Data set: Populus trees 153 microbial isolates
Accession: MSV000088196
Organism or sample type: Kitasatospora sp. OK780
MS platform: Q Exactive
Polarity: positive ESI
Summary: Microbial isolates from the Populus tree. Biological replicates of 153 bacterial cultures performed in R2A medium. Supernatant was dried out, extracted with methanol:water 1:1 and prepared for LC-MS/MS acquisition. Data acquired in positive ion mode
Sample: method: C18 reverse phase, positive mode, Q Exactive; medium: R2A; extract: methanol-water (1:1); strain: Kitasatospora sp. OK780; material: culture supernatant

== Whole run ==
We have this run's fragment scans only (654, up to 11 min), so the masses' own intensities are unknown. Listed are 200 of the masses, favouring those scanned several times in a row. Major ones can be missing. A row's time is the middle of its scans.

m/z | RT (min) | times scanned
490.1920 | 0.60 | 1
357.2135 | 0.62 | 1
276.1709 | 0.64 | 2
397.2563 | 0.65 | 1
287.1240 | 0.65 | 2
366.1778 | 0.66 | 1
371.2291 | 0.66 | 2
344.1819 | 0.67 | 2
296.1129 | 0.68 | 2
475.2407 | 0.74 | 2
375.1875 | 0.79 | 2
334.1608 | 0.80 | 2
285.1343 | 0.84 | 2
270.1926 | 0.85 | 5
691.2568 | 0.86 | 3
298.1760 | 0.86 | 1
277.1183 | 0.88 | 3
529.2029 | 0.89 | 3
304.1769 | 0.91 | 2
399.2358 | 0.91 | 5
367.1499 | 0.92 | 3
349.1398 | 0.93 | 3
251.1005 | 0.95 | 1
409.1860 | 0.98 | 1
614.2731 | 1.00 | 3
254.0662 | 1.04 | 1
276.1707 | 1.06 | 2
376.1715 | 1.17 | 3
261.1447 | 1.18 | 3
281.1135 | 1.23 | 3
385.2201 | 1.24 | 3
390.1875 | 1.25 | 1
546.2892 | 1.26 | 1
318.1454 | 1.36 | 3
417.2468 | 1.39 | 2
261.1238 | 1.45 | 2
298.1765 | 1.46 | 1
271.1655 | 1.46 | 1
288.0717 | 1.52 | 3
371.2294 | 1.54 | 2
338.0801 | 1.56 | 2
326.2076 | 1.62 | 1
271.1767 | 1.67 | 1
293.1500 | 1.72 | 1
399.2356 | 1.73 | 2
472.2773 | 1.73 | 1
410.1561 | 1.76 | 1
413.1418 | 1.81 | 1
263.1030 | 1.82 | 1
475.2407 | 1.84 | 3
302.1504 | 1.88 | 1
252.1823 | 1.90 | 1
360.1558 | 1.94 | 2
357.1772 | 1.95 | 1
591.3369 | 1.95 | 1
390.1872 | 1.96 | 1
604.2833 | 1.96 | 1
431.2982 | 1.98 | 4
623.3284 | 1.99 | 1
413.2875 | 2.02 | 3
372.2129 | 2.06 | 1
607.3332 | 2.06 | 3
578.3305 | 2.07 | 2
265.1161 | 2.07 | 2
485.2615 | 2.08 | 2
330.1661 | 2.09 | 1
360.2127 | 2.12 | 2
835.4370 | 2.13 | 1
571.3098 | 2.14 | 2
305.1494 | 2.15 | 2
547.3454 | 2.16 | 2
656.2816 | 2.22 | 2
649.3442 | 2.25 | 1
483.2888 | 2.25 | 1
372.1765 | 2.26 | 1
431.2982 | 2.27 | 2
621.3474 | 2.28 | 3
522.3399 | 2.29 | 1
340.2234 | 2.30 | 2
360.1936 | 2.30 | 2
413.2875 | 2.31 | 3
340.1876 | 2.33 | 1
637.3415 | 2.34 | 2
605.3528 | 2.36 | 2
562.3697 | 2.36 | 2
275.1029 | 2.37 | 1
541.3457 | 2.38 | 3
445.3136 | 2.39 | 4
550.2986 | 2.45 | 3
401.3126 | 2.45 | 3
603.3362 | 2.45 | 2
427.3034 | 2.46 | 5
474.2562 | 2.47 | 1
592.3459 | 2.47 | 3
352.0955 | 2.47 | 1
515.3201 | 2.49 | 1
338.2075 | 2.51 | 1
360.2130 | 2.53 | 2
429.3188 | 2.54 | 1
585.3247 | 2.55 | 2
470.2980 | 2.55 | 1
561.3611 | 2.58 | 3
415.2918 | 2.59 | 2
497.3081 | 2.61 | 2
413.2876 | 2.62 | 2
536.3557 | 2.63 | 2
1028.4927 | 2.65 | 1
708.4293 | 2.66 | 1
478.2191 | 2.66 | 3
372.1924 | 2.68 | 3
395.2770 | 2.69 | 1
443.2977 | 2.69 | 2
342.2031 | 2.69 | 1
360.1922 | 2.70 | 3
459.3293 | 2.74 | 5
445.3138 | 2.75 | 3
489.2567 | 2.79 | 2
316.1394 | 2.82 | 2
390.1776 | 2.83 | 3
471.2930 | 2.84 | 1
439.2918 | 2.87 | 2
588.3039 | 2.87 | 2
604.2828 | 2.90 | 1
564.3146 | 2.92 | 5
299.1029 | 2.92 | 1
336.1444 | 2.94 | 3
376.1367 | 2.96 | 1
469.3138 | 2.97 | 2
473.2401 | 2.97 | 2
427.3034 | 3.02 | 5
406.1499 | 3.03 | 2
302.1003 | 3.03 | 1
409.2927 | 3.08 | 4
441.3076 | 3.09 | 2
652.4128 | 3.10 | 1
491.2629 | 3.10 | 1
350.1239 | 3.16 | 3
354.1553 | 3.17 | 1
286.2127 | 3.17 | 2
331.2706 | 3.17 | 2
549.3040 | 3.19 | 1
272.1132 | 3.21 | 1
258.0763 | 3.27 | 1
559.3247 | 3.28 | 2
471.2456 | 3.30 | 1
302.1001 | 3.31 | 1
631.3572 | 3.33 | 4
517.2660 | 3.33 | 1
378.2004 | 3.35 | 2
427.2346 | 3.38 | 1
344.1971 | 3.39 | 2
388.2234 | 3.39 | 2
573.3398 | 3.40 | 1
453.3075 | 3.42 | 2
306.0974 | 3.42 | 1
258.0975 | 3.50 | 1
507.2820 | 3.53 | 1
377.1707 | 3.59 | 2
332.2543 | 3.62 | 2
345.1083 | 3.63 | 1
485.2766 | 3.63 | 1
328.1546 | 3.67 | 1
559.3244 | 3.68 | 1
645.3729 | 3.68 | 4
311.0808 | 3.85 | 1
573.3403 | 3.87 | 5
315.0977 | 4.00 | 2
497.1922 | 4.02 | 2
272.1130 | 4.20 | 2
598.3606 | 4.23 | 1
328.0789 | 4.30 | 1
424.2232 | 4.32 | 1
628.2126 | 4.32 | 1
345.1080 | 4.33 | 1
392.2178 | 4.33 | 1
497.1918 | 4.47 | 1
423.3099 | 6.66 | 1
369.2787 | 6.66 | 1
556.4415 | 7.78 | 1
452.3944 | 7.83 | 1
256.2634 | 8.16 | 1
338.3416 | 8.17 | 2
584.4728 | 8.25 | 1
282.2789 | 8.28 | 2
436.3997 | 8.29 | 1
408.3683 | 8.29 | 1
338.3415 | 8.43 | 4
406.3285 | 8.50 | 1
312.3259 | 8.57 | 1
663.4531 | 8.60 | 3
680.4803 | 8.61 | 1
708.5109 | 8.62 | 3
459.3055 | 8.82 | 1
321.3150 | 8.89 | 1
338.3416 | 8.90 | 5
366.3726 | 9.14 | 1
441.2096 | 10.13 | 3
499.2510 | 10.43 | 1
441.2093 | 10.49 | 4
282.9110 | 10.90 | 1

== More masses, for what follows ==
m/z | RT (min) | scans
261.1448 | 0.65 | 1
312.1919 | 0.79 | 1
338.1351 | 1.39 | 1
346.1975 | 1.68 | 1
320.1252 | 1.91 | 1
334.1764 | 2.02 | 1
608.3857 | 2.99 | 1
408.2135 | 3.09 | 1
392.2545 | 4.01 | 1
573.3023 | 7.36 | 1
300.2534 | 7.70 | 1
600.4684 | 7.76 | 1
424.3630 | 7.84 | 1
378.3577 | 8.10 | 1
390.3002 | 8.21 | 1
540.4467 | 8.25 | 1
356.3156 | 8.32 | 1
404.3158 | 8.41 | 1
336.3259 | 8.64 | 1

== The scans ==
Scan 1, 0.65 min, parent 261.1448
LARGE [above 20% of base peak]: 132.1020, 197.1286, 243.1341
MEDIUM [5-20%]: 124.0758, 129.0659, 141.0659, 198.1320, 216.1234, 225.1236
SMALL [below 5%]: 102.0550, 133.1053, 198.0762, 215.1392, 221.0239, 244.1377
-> Tentatively Glu-Leu, CC(C)CC(NC(=O)C(N)CCC(=O)O)C(=O)O or a related isomer (C11H20N2O5, [M+H]+). Confidence 0.50. Class: Carboxylic acids and derivatives.
Candidates for C11H20N2O5 [M+H]+, with the chance of each: Glu-Leu, CC(C)CC(NC(=O)C(N)CCC(=O)O)C(=O)O: 34% | glutamylisoleucine, CCC(C)C(NC(=O)C(N)CCC(=O)O)C(=O)O: 5% | other: 61%
Peak assignments: m/z 102.0550 C4H8NO2+ loss of C7H13NO3 | m/z 124.0758 C7H10NO+ loss of C4H11NO4 | m/z 129.0659 C5H9N2O2+ loss of C6H12O3 | m/z 132.1020 C6H14NO2+ loss of C5H7NO3 | m/z 141.0659 C6H9N2O2+ loss of C5H12O3 | m/z 197.1286 C10H17N2O2+ loss of CH2O2 + H2O | m/z 216.1234 C10H18NO4+ loss of CH3NO | m/z 225.1236 C11H17N2O3+ loss of 2 H2O | m/z 243.1341 C11H19N2O4+ loss of H2O

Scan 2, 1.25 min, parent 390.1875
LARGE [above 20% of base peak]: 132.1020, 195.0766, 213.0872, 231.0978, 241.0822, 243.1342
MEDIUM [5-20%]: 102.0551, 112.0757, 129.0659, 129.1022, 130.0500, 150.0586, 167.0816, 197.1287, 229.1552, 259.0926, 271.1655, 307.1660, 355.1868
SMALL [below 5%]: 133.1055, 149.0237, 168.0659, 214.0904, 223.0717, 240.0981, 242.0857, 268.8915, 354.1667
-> Tentatively Glu-Ile-Glu, CCC(C)C(NC(=O)C(N)CCC(=O)O)C(=O)NC(CCC(=O)O)C(=O)O or a related isomer (C16H27N3O8, [M+H]+). Confidence 0.51.
Peak assignments: m/z 102.0551 C4H8NO2+ | m/z 112.0757 C6H10NO+ | m/z 129.0659 C5H9N2O2+ | m/z 130.0500 C5H8NO3+ | m/z 132.1020 C6H14NO2+ | m/z 149.0237 C8H5O3+ | m/z 167.0816 C8H11N2O2+ | m/z 195.0766 C9H11N2O3+ loss of C7H17NO5 | m/z 197.1287 C10H17N2O2+ loss of C6H11NO6 | m/z 213.0872 C9H13N2O4+ loss of C7H15NO4 | m/z 229.1552 C11H21N2O3+ loss of C5H7NO5 | m/z 231.0978 C9H15N2O5+ loss of C7H13NO3 | m/z 240.0981 C10H14N3O4+ loss of C6H14O4 | m/z 241.0822 C10H13N2O5+ loss of C6H15NO3 | m/z 243.1342 C11H19N2O4+ loss of C5H9NO4 | m/z 259.0926 C10H15N2O6+ loss of C6H13NO2 | m/z 271.1655 C13H23N2O4+ loss of C3H5NO4

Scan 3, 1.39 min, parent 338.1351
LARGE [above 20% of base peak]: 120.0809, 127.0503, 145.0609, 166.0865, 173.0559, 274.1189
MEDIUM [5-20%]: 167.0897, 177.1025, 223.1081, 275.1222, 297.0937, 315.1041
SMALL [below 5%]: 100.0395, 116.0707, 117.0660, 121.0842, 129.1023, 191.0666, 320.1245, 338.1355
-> Tentatively Asp-Gly-Phe, NC(CC(=O)O)C(=O)NCC(=O)NC(Cc1ccccc1)C(=O)O or a related isomer (C15H19N3O6, [M+H]+). Confidence 0.64.
Peak assignments: m/z 127.0503 C5H7N2O2+ | m/z 145.0609 C5H9N2O3+ loss of C10H11NO3 | m/z 166.0865 C9H12NO2+ loss of C6H8N2O4 | m/z 173.0559 C6H9N2O4+ loss of C9H11NO2 | m/z 177.1025 C10H13N2O+ loss of C5H7NO5 | m/z 223.1081 C11H15N2O3+ loss of C4H5NO3 | m/z 274.1189 C14H16N3O3+ loss of CH2O2 + H2O | m/z 338.1355 C15H20N3O6+ (precursor)

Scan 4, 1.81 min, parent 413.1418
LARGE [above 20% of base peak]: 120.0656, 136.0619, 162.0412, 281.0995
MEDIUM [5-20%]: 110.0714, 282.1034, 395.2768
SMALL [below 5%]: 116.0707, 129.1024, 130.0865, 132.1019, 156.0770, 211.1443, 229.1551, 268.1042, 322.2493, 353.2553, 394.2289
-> Level 3: C15H20N6O8 | [M+H]+ | N6-Threonylcarbamoyladenosine or isomer | CC(O)C(NC(=O)Nc1ncnc2c1ncn2C1OC(CO)C(O)C1O)C(=O)O. (Nucleosides, nucleotides, and analogues / Purine nucleosides).
Peak assignments: m/z 136.0619 C5H6N5+ | m/z 162.0412 C6H4N5O+ | m/z 268.1042 C10H14N5O4+ loss of C5H7NO4 | m/z 281.0995 C10H13N6O4+ loss of C5H8O4

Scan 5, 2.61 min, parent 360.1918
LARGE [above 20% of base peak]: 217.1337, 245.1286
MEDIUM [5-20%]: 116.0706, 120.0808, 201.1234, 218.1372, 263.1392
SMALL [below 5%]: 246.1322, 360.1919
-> [M+H]+ of C19H25N3O4; probably Pro-Phe-Pro, O=C(NC(Cc1ccccc1)C(=O)N1CCCC1C(=O)O)C1CCCN1 or a near isomer. Confidence 0.73. Class: Polypeptides.
Peak assignments: m/z 116.0706 C5H10NO2+ | m/z 201.1234 C9H17N2O3+ loss of C10H9NO | m/z 217.1337 C13H17N2O+ loss of C6H9NO3 | m/z 245.1286 C14H17N2O2+ loss of C5H9NO2 | m/z 263.1392 C14H19N2O3+ loss of C5H7NO | m/z 360.1919 C19H26N3O4+ (precursor)

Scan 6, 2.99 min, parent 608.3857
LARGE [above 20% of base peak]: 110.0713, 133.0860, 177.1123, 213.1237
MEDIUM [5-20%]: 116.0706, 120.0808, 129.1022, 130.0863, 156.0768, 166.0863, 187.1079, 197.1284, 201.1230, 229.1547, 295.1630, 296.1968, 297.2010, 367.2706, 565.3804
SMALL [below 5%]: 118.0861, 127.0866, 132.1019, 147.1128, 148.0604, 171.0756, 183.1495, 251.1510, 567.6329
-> Likely HO-PEG13-OH, OCCOCCOCCOCCOCCOCCOCCOCCOCCOCCOCCOCCOCCO (C26H54O14, [M+NH4]+). A better scan would help confirm this. Confidence 0.78.
Candidates for C26H54O14 [M+NH4]+, with the chance of each: HO-PEG13-OH, OCCOCCOCCOCCOCCOCCOCCOCCOCCOCCOCCOCCOCCO: 78% | other: 22%
Peak assignments: m/z 133.0860 C6H13O3+ | m/z 166.0863 C9H12NO2+ | m/z 177.1123 C8H17O4+ | m/z 367.2706 C18H39O7+

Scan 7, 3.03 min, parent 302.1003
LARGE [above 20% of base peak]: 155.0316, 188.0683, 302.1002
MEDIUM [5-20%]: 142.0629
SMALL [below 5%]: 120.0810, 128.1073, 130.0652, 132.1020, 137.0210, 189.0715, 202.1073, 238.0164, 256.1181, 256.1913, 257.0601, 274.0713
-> Tentatively 5-[[(1S)-1-carboxy-2-phenylethyl]amino]-5-oxopentanoic acid, O=C(O)CCCC(=O)NC(Cc1ccccc1)C(=O)O or a related isomer (C14H17NO5, [M+Na]+). Confidence 0.50. Class: Carboxylic acids and derivatives.
Peak assignments: m/z 142.0629 C8H9NNa+ loss of C6H8O5 | m/z 155.0316 C5H8NaO4+ loss of C9H9NO | m/z 188.0683 C9H11NNaO2+ loss of C5H6O3 | m/z 302.1002 C14H17NNaO5+ (precursor)

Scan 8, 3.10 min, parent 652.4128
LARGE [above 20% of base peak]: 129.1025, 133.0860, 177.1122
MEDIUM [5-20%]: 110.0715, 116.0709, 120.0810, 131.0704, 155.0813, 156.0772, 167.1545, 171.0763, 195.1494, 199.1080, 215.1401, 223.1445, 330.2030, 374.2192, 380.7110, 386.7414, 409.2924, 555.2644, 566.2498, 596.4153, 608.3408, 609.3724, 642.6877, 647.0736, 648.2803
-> Likely HO-PEG14-OH, OCCOCCOCCOCCOCCOCCOCCOCCOCCOCCOCCOCCOCCOCCO (C28H58O15, [M+NH4]+). A better scan would help confirm this. Confidence 0.77.
Candidates for C28H58O15 [M+NH4]+, with the chance of each: HO-PEG14-OH, OCCOCCOCCOCCOCCOCCOCCOCCOCCOCCOCCOCCOCCOCCO: 77% | other: 23%
Peak assignments: m/z 131.0704 C6H11O3+ | m/z 133.0860 C6H13O3+ | m/z 177.1122 C8H17O4+

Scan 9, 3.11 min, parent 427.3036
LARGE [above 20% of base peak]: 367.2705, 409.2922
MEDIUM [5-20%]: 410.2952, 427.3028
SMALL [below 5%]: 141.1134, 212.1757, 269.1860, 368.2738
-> [M+H]+ of C20H38N6O4. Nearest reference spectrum leupeptin, CC(=O)NC(CC(C)C)C(=O)NC(CC(C)C)C(=O)NC(C=O)CCCN=C(N)N; the fit is partial, so an isomer is as likely. Compound class: Organic acids and derivatives > Carboxylic acids and derivatives.
Peak assignments: m/z 141.1134 C6H13N4+ | m/z 212.1757 C11H22N3O+ | m/z 269.1860 C14H25N2O3+ loss of C6H14N4O | m/z 367.2705 C19H35N4O3+ loss of CH4N2O | m/z 409.2922 C20H37N6O3+ loss of H2O | m/z 427.3028 C20H39N6O4+ (precursor)

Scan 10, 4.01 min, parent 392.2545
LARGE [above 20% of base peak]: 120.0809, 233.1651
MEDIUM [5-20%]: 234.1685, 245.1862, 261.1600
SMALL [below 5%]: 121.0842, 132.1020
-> Tentatively Phe-Leu-Leu, CC(C)CC(NC(=O)C(CC(C)C)NC(=O)C(N)Cc1ccccc1)C(=O)O or a related isomer (C21H33N3O4, [M+H]+). Confidence 0.53. Class: Polypeptides.
Candidates for C21H33N3O4 [M+H]+, with the chance of each: Phe-Leu-Leu, CC(C)CC(NC(=O)C(CC(C)C)NC(=O)C(N)Cc1ccccc1)C(=O)O: 34% | Phe-Leu-Ile, CCC(C)C(NC(=O)C(CC(C)C)NC(=O)C(N)Cc1ccccc1)C(=O)O: 14% | Phe-Ile-Leu, CCC(C)C(NC(=O)C(N)Cc1ccccc1)C(=O)NC(CC(C)C)C(=O)O: 8% | Phe-Ile-Ile, CCC(C)C(NC(=O)C(NC(=O)C(N)Cc1ccccc1)C(C)CC)C(=O)O: 5% | other: 39%
Peak assignments: m/z 233.1651 C14H21N2O+ loss of C7H13NO3 | m/z 245.1862 C12H25N2O3+ loss of C9H9NO | m/z 261.1600 C15H21N2O2+ loss of C6H13NO2

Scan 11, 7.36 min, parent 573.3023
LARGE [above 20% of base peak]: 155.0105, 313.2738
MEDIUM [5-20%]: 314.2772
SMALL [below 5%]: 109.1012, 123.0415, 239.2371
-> Likely the lipid LPI 16:0 (C25H49O12P, [M+H]+). Confidence 0.89.
Peak assignments: m/z 155.0105 C3H8O5P+ | m/z 313.2738 C19H37O3+

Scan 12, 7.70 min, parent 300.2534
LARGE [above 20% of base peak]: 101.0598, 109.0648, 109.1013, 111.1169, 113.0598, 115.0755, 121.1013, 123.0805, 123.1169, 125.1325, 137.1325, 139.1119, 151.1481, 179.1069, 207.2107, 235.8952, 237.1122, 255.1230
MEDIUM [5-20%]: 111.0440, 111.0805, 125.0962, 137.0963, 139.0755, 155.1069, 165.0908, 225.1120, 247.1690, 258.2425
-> Tentatively Gly-C15:0, CCCCCCCCCCCCCCC(=O)NCC(=O)O or a related isomer (C17H33NO3, [M+H]+). Confidence 0.50.
Peak assignments: m/z 101.0598 C5H9O2+ loss of C12H25NO | m/z 109.0648 C7H9O+ | m/z 109.1013 C8H13+ loss of C9H21NO3 | m/z 111.0440 C6H7O2+ | m/z 111.0805 C7H11O+ loss of C10H23NO2 | m/z 111.1169 C8H15+ loss of C9H19NO3 | m/z 113.0598 C6H9O2+ loss of C11H25NO | m/z 115.0755 C6H11O2+ loss of C11H23NO | m/z 121.1013 C9H13+ | m/z 123.0805 C8H11O+ | m/z 123.1169 C9H15+ loss of C8H19NO3 | m/z 125.0962 C8H13O+ loss of C9H21NO2 | m/z 125.1325 C9H17+ loss of C8H17NO3 | m/z 137.0963 C9H13O+ | m/z 137.1325 C10H17+ loss of C7H17NO3 | m/z 139.0755 C8H11O2+ | m/z 139.1119 C9H15O+ loss of C8H19NO2 | m/z 151.1481 C11H19+ loss of C6H15NO3 | m/z 155.1069 C9H15O2+ loss of C8H19NO | m/z 165.0908 C10H13O2+ | m/z 207.2107 C15H27+ loss of C2H7NO3 | m/z 258.2425 C15H32NO2+ loss of C2H2O

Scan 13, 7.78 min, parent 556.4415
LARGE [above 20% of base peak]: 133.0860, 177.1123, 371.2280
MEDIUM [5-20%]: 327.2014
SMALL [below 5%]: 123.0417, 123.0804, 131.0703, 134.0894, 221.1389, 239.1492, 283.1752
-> Tentatively Octaethylene glycol monododecyl ether, CCCCCCCCCCCCOCCOCCOCCOCCOCCOCCOCCOCCO or a related isomer (C28H58O9, [M+NH4]+). Confidence 0.68. Class: Organooxygen compounds.
Peak assignments: m/z 123.0804 C8H11O+ | m/z 133.0860 C6H13O3+ | m/z 177.1123 C8H17O4+ | m/z 221.1389 C10H21O5+ | m/z 283.1752 C12H27O7+ | m/z 327.2014 C14H31O8+ | m/z 371.2280 C16H35O9+ loss of C12H27N

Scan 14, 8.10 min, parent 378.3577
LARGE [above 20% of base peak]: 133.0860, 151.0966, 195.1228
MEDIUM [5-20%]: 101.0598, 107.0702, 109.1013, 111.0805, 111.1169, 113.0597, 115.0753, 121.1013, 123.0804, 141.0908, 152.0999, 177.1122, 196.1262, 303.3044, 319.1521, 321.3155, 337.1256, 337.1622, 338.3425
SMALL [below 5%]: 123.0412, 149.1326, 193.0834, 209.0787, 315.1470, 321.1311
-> Tentatively 2-[2-(2-pentadecoxyethoxy)ethoxy]ethanol, CCCCCCCCCCCCCCCOCCOCCOCCO or a related isomer (C21H44O4, [M+NH4]+). Confidence 0.54.
Peak assignments: m/z 101.0598 C5H9O2+ | m/z 107.0702 C4H11O3+ | m/z 109.1013 C8H13+ | m/z 111.0805 C7H11O+ | m/z 111.1169 C8H15+ | m/z 113.0597 C6H9O2+ | m/z 115.0753 C6H11O2+ | m/z 121.1013 C9H13+ | m/z 123.0804 C8H11O+ | m/z 141.0908 C8H13O2+ | m/z 149.1326 C11H17+ | m/z 151.0966 C6H15O4+

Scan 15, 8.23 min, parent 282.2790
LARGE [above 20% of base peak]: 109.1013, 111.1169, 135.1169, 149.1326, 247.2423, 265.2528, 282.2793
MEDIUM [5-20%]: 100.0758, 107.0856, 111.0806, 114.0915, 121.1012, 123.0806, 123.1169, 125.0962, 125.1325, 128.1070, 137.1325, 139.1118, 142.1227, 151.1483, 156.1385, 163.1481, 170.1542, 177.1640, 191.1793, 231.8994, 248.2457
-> A weak lead: FA 18:1 amide, C18H35NO, [M+H]+. Confidence 0.52.
Peak assignments: m/z 100.0758 C5H10NO+ loss of C13H26 | m/z 107.0856 C8H11+ | m/z 109.1013 C8H13+ loss of C10H23NO | m/z 111.0806 C7H11O+ loss of C11H25N | m/z 111.1169 C8H15+ loss of C10H21NO | m/z 114.0915 C6H12NO+ loss of C12H24 | m/z 121.1012 C9H13+ | m/z 123.0806 C8H11O+ | m/z 123.1169 C9H15+ loss of C9H21NO | m/z 125.0962 C8H13O+ loss of C10H23N | m/z 125.1325 C9H17+ loss of C9H19NO | m/z 128.1070 C7H14NO+ loss of C11H22 | m/z 135.1169 C10H15+ | m/z 137.1325 C10H17+ loss of C8H19NO | m/z 139.1118 C9H15O+ loss of C9H21N | m/z 142.1227 C8H16NO+ loss of C10H20 | m/z 149.1326 C11H17+ | m/z 151.1483 C11H19+ loss of C7H17NO | m/z 156.1385 C9H18NO+ loss of C9H18 | m/z 170.1542 C10H20NO+ loss of C8H16 | m/z 247.2423 C18H31+ loss of H2O + NH3 | m/z 265.2528 C18H33O+ loss of NH3 | m/z 282.2793 C18H36NO+ (precursor)

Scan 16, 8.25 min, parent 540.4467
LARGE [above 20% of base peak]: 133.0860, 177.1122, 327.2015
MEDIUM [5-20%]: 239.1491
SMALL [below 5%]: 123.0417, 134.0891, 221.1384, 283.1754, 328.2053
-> Tentatively CCCCCCCCCCCCCCOCCOCCOCCOCCOCCOCCOCCO or a related isomer (C28H58O8, [M+NH4]+). Confidence 0.51. Class: Organooxygen compounds.
Peak assignments: m/z 239.1491 C10H23O6+ | m/z 283.1754 C12H27O7+ | m/z 327.2015 C14H31O8+

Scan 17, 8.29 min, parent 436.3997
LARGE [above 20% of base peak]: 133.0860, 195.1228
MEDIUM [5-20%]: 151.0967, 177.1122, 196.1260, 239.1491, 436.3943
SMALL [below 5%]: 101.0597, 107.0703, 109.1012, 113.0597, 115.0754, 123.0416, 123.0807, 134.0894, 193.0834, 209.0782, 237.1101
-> Tentatively 2-[2-[2-(2-hexadecoxyethoxy)ethoxy]ethoxy]ethanol, CCCCCCCCCCCCCCCCOCCOCCOCCOCCO or a related isomer (C24H50O5, [M+NH4]+). Confidence 0.69. Class: Organooxygen compounds.
Peak assignments: m/z 123.0807 C8H11O+ | m/z 151.0967 C6H15O4+ | m/z 195.1228 C8H19O5+

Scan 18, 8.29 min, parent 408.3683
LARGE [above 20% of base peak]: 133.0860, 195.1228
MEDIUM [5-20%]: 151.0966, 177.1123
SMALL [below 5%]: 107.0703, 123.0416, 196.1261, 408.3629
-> Tentatively 2-[2-[2-(2-tetradecoxyethoxy)ethoxy]ethoxy]ethanol, CCCCCCCCCCCCCCOCCOCCOCCOCCO or a related isomer (C22H46O5, [M+NH4]+). Confidence 0.69. Class: Organooxygen compounds.
Peak assignments: m/z 107.0703 C4H11O3+ | m/z 151.0966 C6H15O4+ | m/z 195.1228 C8H19O5+

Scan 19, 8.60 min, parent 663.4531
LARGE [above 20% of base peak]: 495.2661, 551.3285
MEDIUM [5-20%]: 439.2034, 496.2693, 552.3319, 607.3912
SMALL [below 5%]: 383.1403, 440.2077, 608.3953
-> Likely Tris(2,4-di-tert-butylphenyl)phosphate, CC(C)(C)c1ccc(OP(=O)(Oc2ccc(C(C)(C)C)cc2C(C)(C)C)Oc2ccc(C(C)(C)C)cc2C(C)(C)C)c(C(C)(C)C)c1 (C42H63O4P, [M+H]+). Confidence 0.84. Class: Organic phosphoric acids and derivatives.
Candidates for C42H63O4P [M+H]+, with the chance of each: Tris(2,4-di-tert-butylphenyl)phosphate, CC(C)(C)c1ccc(OP(=O)(Oc2ccc(C(C)(C)C)cc2C(C)(C)C)Oc2ccc(C(C)(C)C)cc2C(C)(C)C)c(C(C)(C)C)c1: 84% | other: 16%
Peak assignments: m/z 439.2034 C26H32O4P+ | m/z 495.2661 C30H40O4P+ loss of C12H24 | m/z 551.3285 C34H48O4P+ loss of C8H16 | m/z 607.3912 C38H56O4P+ loss of C4H8

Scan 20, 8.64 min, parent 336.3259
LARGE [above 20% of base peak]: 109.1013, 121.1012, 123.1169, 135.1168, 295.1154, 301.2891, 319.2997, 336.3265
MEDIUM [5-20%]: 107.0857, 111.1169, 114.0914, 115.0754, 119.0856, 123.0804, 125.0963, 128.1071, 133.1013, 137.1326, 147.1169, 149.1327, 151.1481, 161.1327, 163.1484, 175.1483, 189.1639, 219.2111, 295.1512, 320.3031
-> A weak lead: FA 22:2 amide, C22H41NO, [M+H]+. Confidence 0.74.
Peak assignments: m/z 107.0857 C8H11+ | m/z 109.1013 C8H13+ | m/z 111.1169 C8H15+ | m/z 114.0914 C6H12NO+ | m/z 119.0856 C9H11+ | m/z 121.1012 C9H13+ | m/z 123.0804 C8H11O+ | m/z 123.1169 C9H15+ | m/z 125.0963 C8H13O+ | m/z 128.1071 C7H14NO+ | m/z 133.1013 C10H13+ | m/z 135.1168 C10H15+ | m/z 137.1326 C10H17+ loss of C12H25NO | m/z 147.1169 C11H15+ | m/z 149.1327 C11H17+ loss of C11H25NO | m/z 151.1481 C11H19+ loss of C11H23NO | m/z 161.1327 C12H17+ | m/z 163.1484 C12H19+ loss of C10H23NO | m/z 175.1483 C13H19+ | m/z 219.2111 C16H27+ loss of C6H15NO | m/z 301.2891 C22H37+ loss of H2O + NH3 | m/z 319.2997 C22H39O+ loss of NH3 | m/z 336.3265 C22H42NO+ (precursor)

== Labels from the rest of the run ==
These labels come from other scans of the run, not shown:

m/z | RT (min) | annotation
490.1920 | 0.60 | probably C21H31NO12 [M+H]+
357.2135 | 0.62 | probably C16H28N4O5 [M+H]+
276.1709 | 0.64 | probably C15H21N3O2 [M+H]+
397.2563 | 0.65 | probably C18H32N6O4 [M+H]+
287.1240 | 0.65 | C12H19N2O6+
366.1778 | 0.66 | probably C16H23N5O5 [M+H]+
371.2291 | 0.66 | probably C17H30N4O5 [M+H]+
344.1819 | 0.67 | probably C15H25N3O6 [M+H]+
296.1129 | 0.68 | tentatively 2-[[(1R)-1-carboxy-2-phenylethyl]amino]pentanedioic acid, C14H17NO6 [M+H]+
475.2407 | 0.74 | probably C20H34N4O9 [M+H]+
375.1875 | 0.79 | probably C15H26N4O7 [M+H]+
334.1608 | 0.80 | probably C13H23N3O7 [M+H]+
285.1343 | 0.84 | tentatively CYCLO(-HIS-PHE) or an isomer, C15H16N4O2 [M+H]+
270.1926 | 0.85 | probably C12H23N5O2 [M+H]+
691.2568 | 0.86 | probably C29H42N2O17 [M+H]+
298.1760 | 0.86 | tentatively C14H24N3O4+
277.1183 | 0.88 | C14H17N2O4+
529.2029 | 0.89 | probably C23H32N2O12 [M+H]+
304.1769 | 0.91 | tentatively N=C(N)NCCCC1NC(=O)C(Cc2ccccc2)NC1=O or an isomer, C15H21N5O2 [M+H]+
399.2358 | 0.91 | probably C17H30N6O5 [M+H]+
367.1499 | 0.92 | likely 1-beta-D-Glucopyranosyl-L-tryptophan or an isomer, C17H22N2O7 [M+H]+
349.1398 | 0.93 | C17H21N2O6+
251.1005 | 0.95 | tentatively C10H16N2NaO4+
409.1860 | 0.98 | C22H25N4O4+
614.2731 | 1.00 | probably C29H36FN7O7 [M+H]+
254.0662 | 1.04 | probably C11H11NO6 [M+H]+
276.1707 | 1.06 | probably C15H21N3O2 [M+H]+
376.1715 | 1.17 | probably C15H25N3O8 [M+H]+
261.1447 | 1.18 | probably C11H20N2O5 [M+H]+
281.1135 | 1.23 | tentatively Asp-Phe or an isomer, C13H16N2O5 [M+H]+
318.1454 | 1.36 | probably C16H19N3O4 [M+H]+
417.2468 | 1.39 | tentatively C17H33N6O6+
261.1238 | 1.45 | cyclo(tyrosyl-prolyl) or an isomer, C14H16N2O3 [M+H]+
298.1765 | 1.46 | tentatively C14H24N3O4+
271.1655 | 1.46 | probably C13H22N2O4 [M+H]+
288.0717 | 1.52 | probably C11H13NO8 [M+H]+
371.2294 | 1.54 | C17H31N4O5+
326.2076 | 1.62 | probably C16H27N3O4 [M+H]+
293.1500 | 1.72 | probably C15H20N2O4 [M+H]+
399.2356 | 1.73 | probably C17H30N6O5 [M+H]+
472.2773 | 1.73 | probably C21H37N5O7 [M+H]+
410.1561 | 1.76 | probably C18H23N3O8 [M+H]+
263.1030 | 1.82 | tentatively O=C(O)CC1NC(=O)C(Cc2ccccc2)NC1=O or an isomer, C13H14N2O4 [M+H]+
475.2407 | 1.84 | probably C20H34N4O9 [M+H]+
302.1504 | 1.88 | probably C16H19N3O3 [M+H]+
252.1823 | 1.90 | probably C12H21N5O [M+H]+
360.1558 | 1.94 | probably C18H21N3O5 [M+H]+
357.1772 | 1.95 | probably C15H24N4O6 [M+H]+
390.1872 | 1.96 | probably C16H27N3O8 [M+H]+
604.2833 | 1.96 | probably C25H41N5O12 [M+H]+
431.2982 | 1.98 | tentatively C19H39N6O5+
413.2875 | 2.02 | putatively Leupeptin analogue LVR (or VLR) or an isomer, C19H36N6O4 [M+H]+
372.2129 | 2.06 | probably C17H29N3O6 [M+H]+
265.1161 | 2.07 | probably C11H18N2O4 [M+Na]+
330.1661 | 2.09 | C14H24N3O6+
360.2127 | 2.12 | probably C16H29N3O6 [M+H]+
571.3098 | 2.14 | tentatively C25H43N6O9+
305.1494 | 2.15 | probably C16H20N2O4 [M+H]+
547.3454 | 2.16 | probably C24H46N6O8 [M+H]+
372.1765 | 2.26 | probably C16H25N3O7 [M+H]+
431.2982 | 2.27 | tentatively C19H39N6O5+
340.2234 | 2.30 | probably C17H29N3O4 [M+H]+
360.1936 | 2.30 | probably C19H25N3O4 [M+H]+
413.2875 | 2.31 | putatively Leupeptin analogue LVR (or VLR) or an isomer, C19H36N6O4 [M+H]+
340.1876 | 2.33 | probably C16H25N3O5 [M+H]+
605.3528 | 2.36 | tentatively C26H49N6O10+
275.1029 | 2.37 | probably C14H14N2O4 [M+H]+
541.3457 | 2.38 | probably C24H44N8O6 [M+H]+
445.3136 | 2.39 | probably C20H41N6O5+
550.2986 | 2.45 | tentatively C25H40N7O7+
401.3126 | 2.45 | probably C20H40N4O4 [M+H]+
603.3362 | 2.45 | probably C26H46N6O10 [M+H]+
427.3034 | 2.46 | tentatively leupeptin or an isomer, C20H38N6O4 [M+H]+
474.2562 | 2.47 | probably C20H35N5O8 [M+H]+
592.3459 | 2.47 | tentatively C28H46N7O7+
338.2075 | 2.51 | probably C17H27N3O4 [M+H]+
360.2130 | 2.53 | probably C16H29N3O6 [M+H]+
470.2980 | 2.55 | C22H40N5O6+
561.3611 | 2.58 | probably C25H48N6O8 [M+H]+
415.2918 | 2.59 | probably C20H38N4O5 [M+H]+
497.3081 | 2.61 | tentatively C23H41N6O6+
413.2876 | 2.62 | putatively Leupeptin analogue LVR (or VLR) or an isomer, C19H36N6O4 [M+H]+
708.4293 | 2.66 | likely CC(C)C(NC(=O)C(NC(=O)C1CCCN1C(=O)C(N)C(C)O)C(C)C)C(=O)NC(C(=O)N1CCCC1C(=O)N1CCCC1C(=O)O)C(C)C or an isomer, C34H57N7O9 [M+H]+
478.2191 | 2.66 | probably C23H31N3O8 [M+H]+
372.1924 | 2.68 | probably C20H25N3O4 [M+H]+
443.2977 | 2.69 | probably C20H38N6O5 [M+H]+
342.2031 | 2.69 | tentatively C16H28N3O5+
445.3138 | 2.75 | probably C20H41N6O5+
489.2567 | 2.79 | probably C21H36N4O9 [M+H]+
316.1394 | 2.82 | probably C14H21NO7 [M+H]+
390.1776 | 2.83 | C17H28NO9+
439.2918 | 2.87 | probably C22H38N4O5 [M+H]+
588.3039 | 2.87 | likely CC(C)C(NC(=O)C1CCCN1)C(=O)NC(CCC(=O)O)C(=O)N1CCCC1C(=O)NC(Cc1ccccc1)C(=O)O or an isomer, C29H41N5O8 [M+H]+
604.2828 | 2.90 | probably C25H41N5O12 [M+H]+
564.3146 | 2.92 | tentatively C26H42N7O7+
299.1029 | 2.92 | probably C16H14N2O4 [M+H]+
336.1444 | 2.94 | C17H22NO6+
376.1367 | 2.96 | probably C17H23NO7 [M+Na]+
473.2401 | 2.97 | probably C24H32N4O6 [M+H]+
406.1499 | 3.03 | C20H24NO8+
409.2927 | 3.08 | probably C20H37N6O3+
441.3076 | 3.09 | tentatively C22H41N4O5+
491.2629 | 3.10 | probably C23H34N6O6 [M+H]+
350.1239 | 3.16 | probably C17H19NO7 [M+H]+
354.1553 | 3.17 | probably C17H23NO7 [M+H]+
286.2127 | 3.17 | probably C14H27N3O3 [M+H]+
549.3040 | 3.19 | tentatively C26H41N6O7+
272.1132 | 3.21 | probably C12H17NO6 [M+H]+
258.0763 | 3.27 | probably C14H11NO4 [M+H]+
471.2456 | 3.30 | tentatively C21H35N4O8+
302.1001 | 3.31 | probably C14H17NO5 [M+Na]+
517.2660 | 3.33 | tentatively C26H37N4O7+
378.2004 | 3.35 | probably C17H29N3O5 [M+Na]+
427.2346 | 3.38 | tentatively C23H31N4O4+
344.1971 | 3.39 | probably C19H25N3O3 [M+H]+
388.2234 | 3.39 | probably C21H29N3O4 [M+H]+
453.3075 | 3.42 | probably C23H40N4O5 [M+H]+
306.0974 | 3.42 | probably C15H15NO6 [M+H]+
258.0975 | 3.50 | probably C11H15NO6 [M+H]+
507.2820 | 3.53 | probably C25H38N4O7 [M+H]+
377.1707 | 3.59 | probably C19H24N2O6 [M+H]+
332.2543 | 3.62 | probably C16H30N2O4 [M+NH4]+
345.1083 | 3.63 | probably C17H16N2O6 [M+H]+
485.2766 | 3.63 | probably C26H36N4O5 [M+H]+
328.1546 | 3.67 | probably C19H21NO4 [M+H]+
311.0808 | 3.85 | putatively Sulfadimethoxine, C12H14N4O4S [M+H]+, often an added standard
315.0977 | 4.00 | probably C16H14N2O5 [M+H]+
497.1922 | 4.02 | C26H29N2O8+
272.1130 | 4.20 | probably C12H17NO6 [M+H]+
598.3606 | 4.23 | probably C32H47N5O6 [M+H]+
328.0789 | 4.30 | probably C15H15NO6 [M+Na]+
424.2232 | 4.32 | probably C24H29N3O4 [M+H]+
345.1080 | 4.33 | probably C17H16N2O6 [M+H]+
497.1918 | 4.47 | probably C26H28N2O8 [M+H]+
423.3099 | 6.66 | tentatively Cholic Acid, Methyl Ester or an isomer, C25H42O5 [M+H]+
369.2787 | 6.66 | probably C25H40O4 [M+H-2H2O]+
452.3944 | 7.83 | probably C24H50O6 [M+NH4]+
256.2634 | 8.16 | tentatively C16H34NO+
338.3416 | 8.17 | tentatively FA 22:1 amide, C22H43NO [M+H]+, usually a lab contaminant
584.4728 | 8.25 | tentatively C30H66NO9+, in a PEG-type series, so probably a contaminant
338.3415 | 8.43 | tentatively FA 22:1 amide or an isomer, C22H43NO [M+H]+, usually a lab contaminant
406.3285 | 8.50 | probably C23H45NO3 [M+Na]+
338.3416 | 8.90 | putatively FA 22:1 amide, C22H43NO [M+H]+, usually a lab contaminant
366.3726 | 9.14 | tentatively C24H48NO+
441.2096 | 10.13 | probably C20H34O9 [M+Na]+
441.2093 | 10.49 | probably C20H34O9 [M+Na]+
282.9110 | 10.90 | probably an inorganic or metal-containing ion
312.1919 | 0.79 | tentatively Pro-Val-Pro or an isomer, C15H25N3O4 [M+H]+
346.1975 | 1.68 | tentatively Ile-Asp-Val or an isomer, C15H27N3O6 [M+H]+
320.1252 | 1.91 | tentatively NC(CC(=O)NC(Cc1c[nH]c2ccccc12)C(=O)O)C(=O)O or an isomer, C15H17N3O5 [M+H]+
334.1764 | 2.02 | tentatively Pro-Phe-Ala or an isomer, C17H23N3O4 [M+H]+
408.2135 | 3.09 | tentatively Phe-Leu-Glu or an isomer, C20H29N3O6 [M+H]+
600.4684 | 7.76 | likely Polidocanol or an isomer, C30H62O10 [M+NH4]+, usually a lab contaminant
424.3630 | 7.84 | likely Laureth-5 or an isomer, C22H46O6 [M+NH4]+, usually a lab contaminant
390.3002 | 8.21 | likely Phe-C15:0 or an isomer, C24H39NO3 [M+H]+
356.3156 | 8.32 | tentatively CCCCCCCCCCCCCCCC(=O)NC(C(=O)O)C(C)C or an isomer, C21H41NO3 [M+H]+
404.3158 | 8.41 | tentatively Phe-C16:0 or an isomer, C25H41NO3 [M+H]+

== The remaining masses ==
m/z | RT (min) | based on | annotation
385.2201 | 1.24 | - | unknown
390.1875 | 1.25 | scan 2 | tentatively Glu-Ile-Glu or an isomer, C16H27N3O8 [M+H]+
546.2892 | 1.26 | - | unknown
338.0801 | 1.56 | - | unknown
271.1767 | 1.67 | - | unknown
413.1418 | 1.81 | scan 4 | tentatively N6-Threonylcarbamoyladenosine or an isomer, C15H20N6O8 [M+H]+
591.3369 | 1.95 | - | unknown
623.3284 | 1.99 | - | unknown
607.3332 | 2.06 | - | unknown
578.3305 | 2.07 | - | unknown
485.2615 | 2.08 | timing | probably [2M+H]+ of the molecule that gives 265.1161 (C11H18N2O4)
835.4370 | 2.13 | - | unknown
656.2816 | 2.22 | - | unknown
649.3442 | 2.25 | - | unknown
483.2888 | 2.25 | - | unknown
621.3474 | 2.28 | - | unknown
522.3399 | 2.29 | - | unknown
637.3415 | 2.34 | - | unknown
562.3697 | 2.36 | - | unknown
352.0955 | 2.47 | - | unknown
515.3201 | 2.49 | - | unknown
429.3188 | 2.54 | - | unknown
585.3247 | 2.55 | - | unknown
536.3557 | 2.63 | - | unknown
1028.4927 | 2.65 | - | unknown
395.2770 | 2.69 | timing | probably [M+H-H2O]+ of the molecule that gives 413.2876 (putatively Leupeptin analogue LVR (or VLR) or an isomer)
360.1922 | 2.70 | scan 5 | likely Pro-Phe-Pro or an isomer, C19H25N3O4 [M+H]+
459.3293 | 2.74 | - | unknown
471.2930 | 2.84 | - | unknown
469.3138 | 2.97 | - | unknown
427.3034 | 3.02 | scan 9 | tentatively leupeptin or an isomer, C20H38N6O4 [M+H]+
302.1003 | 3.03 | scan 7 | tentatively 5-[[(1S)-1-carboxy-2-phenylethyl]amino]-5-oxopentanoic acid or an isomer, C14H17NO5 [M+Na]+
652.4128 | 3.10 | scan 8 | likely HO-PEG14-OH, C28H58O15 [M+NH4]+, usually a lab contaminant
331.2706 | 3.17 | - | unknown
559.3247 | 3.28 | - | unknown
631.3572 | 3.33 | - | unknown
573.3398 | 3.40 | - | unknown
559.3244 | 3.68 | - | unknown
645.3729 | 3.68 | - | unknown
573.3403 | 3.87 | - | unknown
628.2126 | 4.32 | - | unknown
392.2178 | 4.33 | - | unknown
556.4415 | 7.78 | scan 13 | tentatively Octaethylene glycol monododecyl ether or an isomer, C28H58O9 [M+NH4]+, usually a lab contaminant
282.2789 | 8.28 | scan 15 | tentatively FA 18:1 amide, C18H35NO [M+H]+, usually a lab contaminant
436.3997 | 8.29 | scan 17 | tentatively 2-[2-[2-(2-hexadecoxyethoxy)ethoxy]ethoxy]ethanol or an isomer, C24H50O5 [M+NH4]+, usually a lab contaminant
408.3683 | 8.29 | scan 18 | tentatively 2-[2-[2-(2-tetradecoxyethoxy)ethoxy]ethoxy]ethanol or an isomer, C22H46O5 [M+NH4]+, usually a lab contaminant
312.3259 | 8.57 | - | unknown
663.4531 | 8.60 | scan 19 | likely Tris(2,4-di-tert-butylphenyl)phosphate, C42H63O4P [M+H]+, usually a lab contaminant
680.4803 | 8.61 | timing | probably [M+NH4]+ of the molecule that gives 663.4531 (likely Tris(2,4-di-tert-butylphenyl)phosphate), usually a lab contaminant
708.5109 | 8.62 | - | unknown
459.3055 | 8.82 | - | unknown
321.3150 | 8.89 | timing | probably [M+H-NH3]+ of the molecule that gives 338.3416 (putatively FA 22:1 amide), usually a lab contaminant
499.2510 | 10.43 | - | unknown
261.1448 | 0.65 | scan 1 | tentatively Glu-Leu or an isomer, C11H20N2O5 [M+H]+
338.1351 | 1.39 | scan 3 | tentatively Asp-Gly-Phe or an isomer, C15H19N3O6 [M+H]+
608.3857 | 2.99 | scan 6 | likely HO-PEG13-OH, C26H54O14 [M+NH4]+, usually a lab contaminant
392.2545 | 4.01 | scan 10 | tentatively Phe-Leu-Leu or an isomer, C21H33N3O4 [M+H]+
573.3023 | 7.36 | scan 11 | likely LPI 16:0, C25H49O12P [M+H]+
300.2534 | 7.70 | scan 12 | tentatively Gly-C15:0 or an isomer, C17H33NO3 [M+H]+
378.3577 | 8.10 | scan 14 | tentatively 2-[2-(2-pentadecoxyethoxy)ethoxy]ethanol or an isomer, C21H44O4 [M+NH4]+, usually a lab contaminant
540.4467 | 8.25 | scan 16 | tentatively CCCCCCCCCCCCCCOCCOCCOCCOCCOCCOCCOCCO or an isomer, C28H58O8 [M+NH4]+, usually a lab contaminant
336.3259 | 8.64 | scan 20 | tentatively FA 22:2 amide, C22H41NO [M+H]+, usually a lab contaminant

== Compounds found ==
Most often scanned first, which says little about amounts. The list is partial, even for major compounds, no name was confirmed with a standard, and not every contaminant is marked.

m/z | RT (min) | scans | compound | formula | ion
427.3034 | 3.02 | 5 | tentatively leupeptin or an isomer | C20H38N6O4 | [M+H]+
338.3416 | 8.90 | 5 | putatively FA 22:1 amide, usually a lab contaminant | C22H43NO | [M+H]+
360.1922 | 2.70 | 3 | likely Pro-Phe-Pro or an isomer | C19H25N3O4 | [M+H]+
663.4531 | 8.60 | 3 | likely Tris(2,4-di-tert-butylphenyl)phosphate, usually a lab contaminant | C42H63O4P | [M+H]+
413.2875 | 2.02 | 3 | putatively Leupeptin analogue LVR (or VLR) or an isomer | C19H36N6O4 | [M+H]+
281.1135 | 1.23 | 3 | tentatively Asp-Phe or an isomer | C13H16N2O5 | [M+H]+
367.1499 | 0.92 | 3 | likely 1-beta-D-Glucopyranosyl-L-tryptophan or an isomer | C17H22N2O7 | [M+H]+
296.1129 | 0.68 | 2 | tentatively 2-[[(1R)-1-carboxy-2-phenylethyl]amino]pentanedioic acid | C14H17NO6 | [M+H]+
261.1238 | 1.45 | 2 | cyclo(tyrosyl-prolyl) or an isomer | C14H16N2O3 | [M+H]+
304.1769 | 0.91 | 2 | tentatively N=C(N)NCCCC1NC(=O)C(Cc2ccccc2)NC1=O or an isomer | C15H21N5O2 | [M+H]+
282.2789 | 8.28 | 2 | tentatively FA 18:1 amide, usually a lab contaminant | C18H35NO | [M+H]+
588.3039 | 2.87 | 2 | likely CC(C)C(NC(=O)C1CCCN1)C(=O)NC(CCC(=O)O)C(=O)N1CCCC1C(=O)NC(Cc1ccccc1)C(=O)O or an isomer | C29H41N5O8 | [M+H]+
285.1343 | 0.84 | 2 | tentatively CYCLO(-HIS-PHE) or an isomer | C15H16N4O2 | [M+H]+
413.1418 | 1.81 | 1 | tentatively N6-Threonylcarbamoyladenosine or an isomer | C15H20N6O8 | [M+H]+
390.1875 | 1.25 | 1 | tentatively Glu-Ile-Glu or an isomer | C16H27N3O8 | [M+H]+
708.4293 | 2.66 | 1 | likely CC(C)C(NC(=O)C(NC(=O)C1CCCN1C(=O)C(N)C(C)O)C(C)C)C(=O)NC(C(=O)N1CCCC1C(=O)N1CCCC1C(=O)O)C(C)C or an isomer | C34H57N7O9 | [M+H]+
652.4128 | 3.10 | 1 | likely HO-PEG14-OH, usually a lab contaminant | C28H58O15 | [M+NH4]+
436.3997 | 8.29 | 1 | tentatively 2-[2-[2-(2-hexadecoxyethoxy)ethoxy]ethoxy]ethanol or an isomer, usually a lab contaminant | C24H50O5 | [M+NH4]+
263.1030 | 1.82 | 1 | tentatively O=C(O)CC1NC(=O)C(Cc2ccccc2)NC1=O or an isomer | C13H14N2O4 | [M+H]+
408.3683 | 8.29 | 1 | tentatively 2-[2-[2-(2-tetradecoxyethoxy)ethoxy]ethoxy]ethanol or an isomer, usually a lab contaminant | C22H46O5 | [M+NH4]+
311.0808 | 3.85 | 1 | putatively Sulfadimethoxine, often an added standard | C12H14N4O4S | [M+H]+
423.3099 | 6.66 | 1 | tentatively Cholic Acid, Methyl Ester or an isomer | C25H42O5 | [M+H]+
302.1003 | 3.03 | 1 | tentatively 5-[[(1S)-1-carboxy-2-phenylethyl]amino]-5-oxopentanoic acid or an isomer | C14H17NO5 | [M+Na]+
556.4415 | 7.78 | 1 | tentatively Octaethylene glycol monododecyl ether or an isomer, usually a lab contaminant | C28H58O9 | [M+NH4]+
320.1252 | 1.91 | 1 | tentatively NC(CC(=O)NC(Cc1c[nH]c2ccccc12)C(=O)O)C(=O)O or an isomer | C15H17N3O5 | [M+H]+
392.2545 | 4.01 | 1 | tentatively Phe-Leu-Leu or an isomer | C21H33N3O4 | [M+H]+
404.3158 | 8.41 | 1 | tentatively Phe-C16:0 or an isomer | C25H41NO3 | [M+H]+
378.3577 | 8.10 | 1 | tentatively 2-[2-(2-pentadecoxyethoxy)ethoxy]ethanol or an isomer, usually a lab contaminant | C21H44O4 | [M+NH4]+
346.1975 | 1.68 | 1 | tentatively Ile-Asp-Val or an isomer | C15H27N3O6 | [M+H]+
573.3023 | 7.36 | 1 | likely LPI 16:0 | C25H49O12P | [M+H]+
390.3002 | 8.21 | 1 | likely Phe-C15:0 or an isomer | C24H39NO3 | [M+H]+
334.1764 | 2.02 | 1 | tentatively Pro-Phe-Ala or an isomer | C17H23N3O4 | [M+H]+
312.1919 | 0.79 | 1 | tentatively Pro-Val-Pro or an isomer | C15H25N3O4 | [M+H]+
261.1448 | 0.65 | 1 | tentatively Glu-Leu or an isomer | C11H20N2O5 | [M+H]+
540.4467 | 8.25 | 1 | tentatively CCCCCCCCCCCCCCOCCOCCOCCOCCOCCOCCOCCO or an isomer, usually a lab contaminant | C28H58O8 | [M+NH4]+
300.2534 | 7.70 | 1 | tentatively Gly-C15:0 or an isomer | C17H33NO3 | [M+H]+
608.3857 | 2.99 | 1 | likely HO-PEG13-OH, usually a lab contaminant | C26H54O14 | [M+NH4]+
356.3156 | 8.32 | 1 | tentatively CCCCCCCCCCCCCCCC(=O)NC(C(=O)O)C(C)C or an isomer | C21H41NO3 | [M+H]+
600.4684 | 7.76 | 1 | likely Polidocanol or an isomer, usually a lab contaminant | C30H62O10 | [M+NH4]+
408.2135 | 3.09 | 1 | tentatively Phe-Leu-Glu or an isomer | C20H29N3O6 | [M+H]+
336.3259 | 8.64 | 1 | tentatively FA 22:2 amide, usually a lab contaminant | C22H41NO | [M+H]+
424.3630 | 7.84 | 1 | likely Laureth-5 or an isomer, usually a lab contaminant | C22H46O6 | [M+NH4]+
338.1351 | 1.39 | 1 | tentatively Asp-Gly-Phe or an isomer | C15H19N3O6 | [M+H]+